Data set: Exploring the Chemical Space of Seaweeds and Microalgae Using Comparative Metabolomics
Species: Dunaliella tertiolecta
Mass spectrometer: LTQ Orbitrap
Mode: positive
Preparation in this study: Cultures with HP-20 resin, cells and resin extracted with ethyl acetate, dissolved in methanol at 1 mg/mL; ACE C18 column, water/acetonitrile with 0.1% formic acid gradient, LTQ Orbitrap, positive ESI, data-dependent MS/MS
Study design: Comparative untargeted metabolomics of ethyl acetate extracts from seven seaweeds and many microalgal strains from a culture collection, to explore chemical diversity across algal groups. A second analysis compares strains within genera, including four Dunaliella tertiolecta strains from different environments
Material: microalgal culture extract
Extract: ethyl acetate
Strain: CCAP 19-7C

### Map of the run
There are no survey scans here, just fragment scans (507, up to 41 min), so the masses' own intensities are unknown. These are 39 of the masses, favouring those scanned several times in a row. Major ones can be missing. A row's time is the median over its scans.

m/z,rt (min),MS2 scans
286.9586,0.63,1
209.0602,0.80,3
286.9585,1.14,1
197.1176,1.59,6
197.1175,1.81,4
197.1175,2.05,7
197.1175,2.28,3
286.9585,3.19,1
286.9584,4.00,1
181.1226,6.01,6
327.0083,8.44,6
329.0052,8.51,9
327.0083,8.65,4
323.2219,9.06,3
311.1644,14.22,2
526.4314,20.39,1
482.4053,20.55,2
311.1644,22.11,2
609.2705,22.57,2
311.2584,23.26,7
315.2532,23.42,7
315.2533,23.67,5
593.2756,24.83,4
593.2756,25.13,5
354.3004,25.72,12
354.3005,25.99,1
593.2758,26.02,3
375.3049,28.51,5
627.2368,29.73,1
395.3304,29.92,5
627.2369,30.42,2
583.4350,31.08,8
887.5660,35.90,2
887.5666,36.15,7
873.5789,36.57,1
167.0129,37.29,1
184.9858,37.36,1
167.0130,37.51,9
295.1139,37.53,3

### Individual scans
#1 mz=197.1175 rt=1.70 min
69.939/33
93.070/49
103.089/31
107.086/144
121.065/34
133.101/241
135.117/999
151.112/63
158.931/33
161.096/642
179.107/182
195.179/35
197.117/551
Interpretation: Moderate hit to Loliolide, CC1(C)CC(O)CC2(C)OC(=O)C=C12; C11H16O3 as [M+H]+. The formula is firmer than the structure. Class: Benzofurans.
Assigned peaks:
  93.070: C7H9+
  107.086: C8H11+ (C3H6O3 lost)
  121.065: C8H9O+ (C3H8O2 lost)
  133.101: C10H13+ (CH2O2 + H2O lost)
  135.117: C10H15+ (CH2O3 lost)
  151.112: C10H15O+ (CH2O2 lost)
  161.096: C11H13O+ (2 H2O lost)
  179.107: C11H15O2+ (H2O lost)
  197.117: C11H17O3+ precursor

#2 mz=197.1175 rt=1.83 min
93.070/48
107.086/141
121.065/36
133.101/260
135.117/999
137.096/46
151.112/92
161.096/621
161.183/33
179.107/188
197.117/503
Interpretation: C11H16O3, [M+H]+: Loliolide or an isomer (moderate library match). CC1(C)CC(O)CC2(C)OC(=O)C=C12. Class: Organoheterocyclic compounds / Benzofurans.
Assigned peaks:
  93.070: C7H9+
  107.086: C8H11+ (C3H6O3 lost)
  121.065: C8H9O+ (C3H8O2 lost)
  133.101: C10H13+ (CH2O2 + H2O lost)
  135.117: C10H15+ (CH2O3 lost)
  137.096: C9H13O+ (C2H4O2 lost)
  151.112: C10H15O+ (CH2O2 lost)
  161.096: C11H13O+ (2 H2O lost)
  179.107: C11H15O2+ (H2O lost)
  197.117: C11H17O3+ precursor

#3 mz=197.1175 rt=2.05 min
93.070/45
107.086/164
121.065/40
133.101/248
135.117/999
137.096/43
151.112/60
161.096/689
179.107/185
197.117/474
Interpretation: [M+H]+ of Loliolide (C11H16O3); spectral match. CC1(C)CC(O)CC2(C)OC(=O)C=C12. Belongs to Organoheterocyclic compounds > Benzofurans.
Assigned peaks:
  93.070: C7H9+
  107.086: C8H11+ (C3H6O3 lost)
  121.065: C8H9O+ (C3H8O2 lost)
  133.101: C10H13+ (CH2O2 + H2O lost)
  135.117: C10H15+ (CH2O3 lost)
  137.096: C9H13O+ (C2H4O2 lost)
  151.112: C10H15O+ (CH2O2 lost)
  161.096: C11H13O+ (2 H2O lost)
  179.107: C11H15O2+ (H2O lost)
  197.117: C11H17O3+ precursor

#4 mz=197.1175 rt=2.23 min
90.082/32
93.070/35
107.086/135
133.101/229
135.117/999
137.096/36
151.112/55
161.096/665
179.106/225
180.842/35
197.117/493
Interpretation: C11H16O3, [M+H]+: Loliolide or an isomer (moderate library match). CC1(C)CC(O)CC2(C)OC(=O)C=C12. Belongs to Benzofurans.
Assigned peaks:
  93.070: C7H9+
  107.086: C8H11+ (C3H6O3 lost)
  133.101: C10H13+ (CH2O2 + H2O lost)
  135.117: C10H15+ (CH2O3 lost)
  137.096: C9H13O+ (C2H4O2 lost)
  151.112: C10H15O+ (CH2O2 lost)
  161.096: C11H13O+ (2 H2O lost)
  179.106: C11H15O2+ (H2O lost)
  197.117: C11H17O3+ precursor

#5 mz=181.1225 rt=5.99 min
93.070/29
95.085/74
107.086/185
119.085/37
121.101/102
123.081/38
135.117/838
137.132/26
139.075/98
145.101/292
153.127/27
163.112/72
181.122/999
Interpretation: Likely Dihydroactinidiolide, CC1(C)CCCC2(C)OC(=O)C=C12 (C11H16O2, [M+H]+). Likely class: Benzofurans.
Assigned peaks:
  95.085: C7H11+ (C4H6O2 lost)
  107.086: C8H11+ (C3H6O2 lost)
  119.085: C9H11+ (C2H6O2 lost)
  121.101: C9H13+ (C2H4O2 lost)
  123.081: C8H11O+ (C3H6O lost)
  135.117: C10H15+ (CH2O2 lost)
  139.075: C8H11O2+ (C3H6 lost)
  145.101: C11H13+ (2 H2O lost)
  163.112: C11H15O+ (H2O lost)
  181.122: C11H17O2+ precursor
Chance of each structure for C11H16O2 [M+H]+:
  Dihydroactinidiolide, CC1(C)CCCC2(C)OC(=O)C=C12 81%
  other 19%

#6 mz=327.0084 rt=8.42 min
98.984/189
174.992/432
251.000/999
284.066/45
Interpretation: C9H19Cl3O4P+; most likely C9H18Cl3O4P as [M+H]+. No structure assigned. Likely class: Organic phosphoric acids and derivatives. This scan alone may not settle the call.
Chance of each structure for C9H18Cl3O4P [M+H]+:
  Tris(1-chloro-2-propyl)phosphate, CC(CCl)OP(=O)(OC(C)CCl)OC(C)CCl 32%
  Tris(2-chloropropyl) phosphate, CC(Cl)COP(=O)(OCC(C)Cl)OCC(C)Cl 4%
  1-chloropropan-2-yl bis(3-chloropropyl) phosphate, CC(CCl)OP(=O)(OCCCCl)OCCCCl 3%
  other 61%

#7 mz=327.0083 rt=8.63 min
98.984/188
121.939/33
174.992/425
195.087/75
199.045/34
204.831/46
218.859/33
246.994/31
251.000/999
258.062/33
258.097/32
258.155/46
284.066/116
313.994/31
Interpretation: C9H19Cl3O4P+; most likely C9H18Cl3O4P as [M+H]+. No structure assigned. Likely class: Organic phosphoric acids and derivatives. This scan alone may not settle the call.
Chance of each structure for C9H18Cl3O4P [M+H]+:
  Tris(1-chloro-2-propyl)phosphate, CC(CCl)OP(=O)(OC(C)CCl)OC(C)CCl 32%
  Tris(2-chloropropyl) phosphate, CC(Cl)COP(=O)(OCC(C)Cl)OCC(C)Cl 4%
  1-chloropropan-2-yl bis(3-chloropropyl) phosphate, CC(CCl)OP(=O)(OCCCCl)OCCCCl 3%
  other 61%

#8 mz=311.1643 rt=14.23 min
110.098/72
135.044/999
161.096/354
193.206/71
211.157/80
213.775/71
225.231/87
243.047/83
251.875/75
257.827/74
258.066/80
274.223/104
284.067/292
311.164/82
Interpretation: [M+H]+ of C20H22O3; a weak lead is Avobenzone, COc1ccc(C(=O)CC(=O)c2ccc(C(C)(C)C)cc2)cc1 or something close to it. Likely class: Linear 1,3-diarylpropanoids.
Assigned peaks:
  135.044: C8H7O2+
  161.096: C11H13O+
  311.164: C20H23O3+ precursor
Chance of each structure for C20H22O3 [M+H]+:
  Avobenzone, COc1ccc(C(=O)CC(=O)c2ccc(C(C)(C)C)cc2)cc1 43%
  other 57%

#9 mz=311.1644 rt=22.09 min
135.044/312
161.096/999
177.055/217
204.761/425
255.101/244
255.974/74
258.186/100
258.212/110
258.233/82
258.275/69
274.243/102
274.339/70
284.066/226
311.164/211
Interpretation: [M+H]+ of C20H22O3; a weak lead is Avobenzone, COc1ccc(C(=O)CC(=O)c2ccc(C(C)(C)C)cc2)cc1 or something close to it. Likely class: Linear 1,3-diarylpropanoids.
Assigned peaks:
  135.044: C8H7O2+
  161.096: C11H13O+
  177.055: C10H9O3+
  255.101: C16H15O3+ (C4H8 lost)
  311.164: C20H23O3+ precursor
Chance of each structure for C20H22O3 [M+H]+:
  Avobenzone, COc1ccc(C(=O)CC(=O)c2ccc(C(C)(C)C)cc2)cc1 48%
  other 52%

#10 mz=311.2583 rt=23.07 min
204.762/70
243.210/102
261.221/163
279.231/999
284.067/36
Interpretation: C19H35O3+; most likely C19H34O3 as [M+H]+. No structure assigned. Likely class: Fatty Acyls.
Assigned peaks:
  243.210: C18H27+
  261.221: C18H29O+
  279.231: C18H31O2+ (CH4O lost)

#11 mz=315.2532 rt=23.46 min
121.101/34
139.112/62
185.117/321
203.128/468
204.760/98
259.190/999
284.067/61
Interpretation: Tentative: Dibutyl sebacate (C18H34O4, [M+H]+), CCCCOC(=O)CCCCCCCCC(=O)OCCCC, or a close isomer. Belongs to Fatty Acyls.
Assigned peaks:
  121.101: C9H13+
  139.112: C9H15O+
  185.117: C10H17O3+
  203.128: C10H19O4+
  259.190: C14H27O4+ (C4H8 lost)

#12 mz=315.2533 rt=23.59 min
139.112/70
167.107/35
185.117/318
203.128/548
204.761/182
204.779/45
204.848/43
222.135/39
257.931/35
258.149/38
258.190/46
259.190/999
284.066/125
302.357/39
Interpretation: Tentatively Dibutyl sebacate, CCCCOC(=O)CCCCCCCCC(=O)OCCCC (C18H34O4, [M+H]+). Likely class: Fatty Acyls. This scan alone may not settle the call.
Assigned peaks:
  139.112: C9H15O+
  185.117: C10H17O3+
  203.128: C10H19O4+
  259.190: C14H27O4+ (C4H8 lost)
Chance of each structure for C18H34O4 [M+H]+:
  Dibutyl sebacate, CCCCOC(=O)CCCCCCCCC(=O)OCCCC 58%
  10-octoxy-10-oxodecanoic acid, CCCCCCCCOC(=O)CCCCCCCCC(=O)O 3%
  other 39%

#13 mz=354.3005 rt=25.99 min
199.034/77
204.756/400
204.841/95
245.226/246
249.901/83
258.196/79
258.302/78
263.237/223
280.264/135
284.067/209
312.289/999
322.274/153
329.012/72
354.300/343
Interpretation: C21H40NO3+; most likely C21H39NO3 as [M+H]+. No structure assigned.
Assigned peaks:
  245.226: C18H29+
  263.237: C18H31O+ (C3H9NO2 lost)
  280.264: C18H34NO+ (C3H6O2 lost)
  312.289: C19H38NO2+ (C2H2O lost)
  322.274: C20H36NO2+ (CH4O lost)
  354.300: C21H40NO3+ precursor

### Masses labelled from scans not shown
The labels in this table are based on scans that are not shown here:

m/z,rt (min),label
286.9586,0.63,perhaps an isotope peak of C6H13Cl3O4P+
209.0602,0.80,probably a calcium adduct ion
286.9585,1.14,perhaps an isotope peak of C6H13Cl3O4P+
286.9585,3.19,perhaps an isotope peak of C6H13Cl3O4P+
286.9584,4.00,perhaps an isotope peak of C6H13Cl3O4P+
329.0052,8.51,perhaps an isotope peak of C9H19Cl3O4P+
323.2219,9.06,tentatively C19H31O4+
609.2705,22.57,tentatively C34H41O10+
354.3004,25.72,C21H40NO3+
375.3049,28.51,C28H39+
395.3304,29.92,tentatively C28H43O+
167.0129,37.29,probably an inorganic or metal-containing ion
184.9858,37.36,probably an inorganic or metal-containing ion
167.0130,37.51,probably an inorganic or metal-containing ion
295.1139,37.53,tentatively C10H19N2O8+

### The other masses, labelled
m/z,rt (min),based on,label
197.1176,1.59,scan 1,"tentatively Loliolide or an isomer, C11H16O3 [M+H]+"
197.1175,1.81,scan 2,"tentatively Loliolide or an isomer, C11H16O3 [M+H]+"
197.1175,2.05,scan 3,"putatively Loliolide, C11H16O3 [M+H]+"
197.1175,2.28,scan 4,"tentatively Loliolide or an isomer, C11H16O3 [M+H]+"
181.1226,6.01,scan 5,"likely Dihydroactinidiolide, C11H16O2 [M+H]+"
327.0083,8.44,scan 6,probably C9H18Cl3O4P [M+H]+
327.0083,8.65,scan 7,probably C9H18Cl3O4P [M+H]+
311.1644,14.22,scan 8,"tentatively Avobenzone or an isomer, C20H22O3 [M+H]+"
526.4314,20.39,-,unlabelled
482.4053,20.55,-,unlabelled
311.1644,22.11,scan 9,"tentatively Avobenzone or an isomer, C20H22O3 [M+H]+"
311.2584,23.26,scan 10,probably C19H34O3 [M+H]+
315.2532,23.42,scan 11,"tentatively Dibutyl sebacate or an isomer, C18H34O4 [M+H]+, usually a lab contaminant"
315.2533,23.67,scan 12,"tentatively Dibutyl sebacate, C18H34O4 [M+H]+, usually a lab contaminant"
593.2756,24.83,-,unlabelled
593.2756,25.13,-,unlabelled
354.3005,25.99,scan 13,probably C21H39NO3 [M+H]+
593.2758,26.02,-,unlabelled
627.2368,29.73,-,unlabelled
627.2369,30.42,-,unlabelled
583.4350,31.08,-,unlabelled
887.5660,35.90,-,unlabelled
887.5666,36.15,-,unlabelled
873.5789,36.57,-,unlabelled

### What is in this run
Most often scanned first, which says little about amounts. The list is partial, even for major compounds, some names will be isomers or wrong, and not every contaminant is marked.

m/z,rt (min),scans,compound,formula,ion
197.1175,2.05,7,putatively Loliolide,C11H16O3,[M+H]+
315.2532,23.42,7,"tentatively Dibutyl sebacate or an isomer, usually a lab contaminant",C18H34O4,[M+H]+
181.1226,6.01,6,likely Dihydroactinidiolide,C11H16O2,[M+H]+
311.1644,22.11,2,tentatively Avobenzone or an isomer,C20H22O3,[M+H]+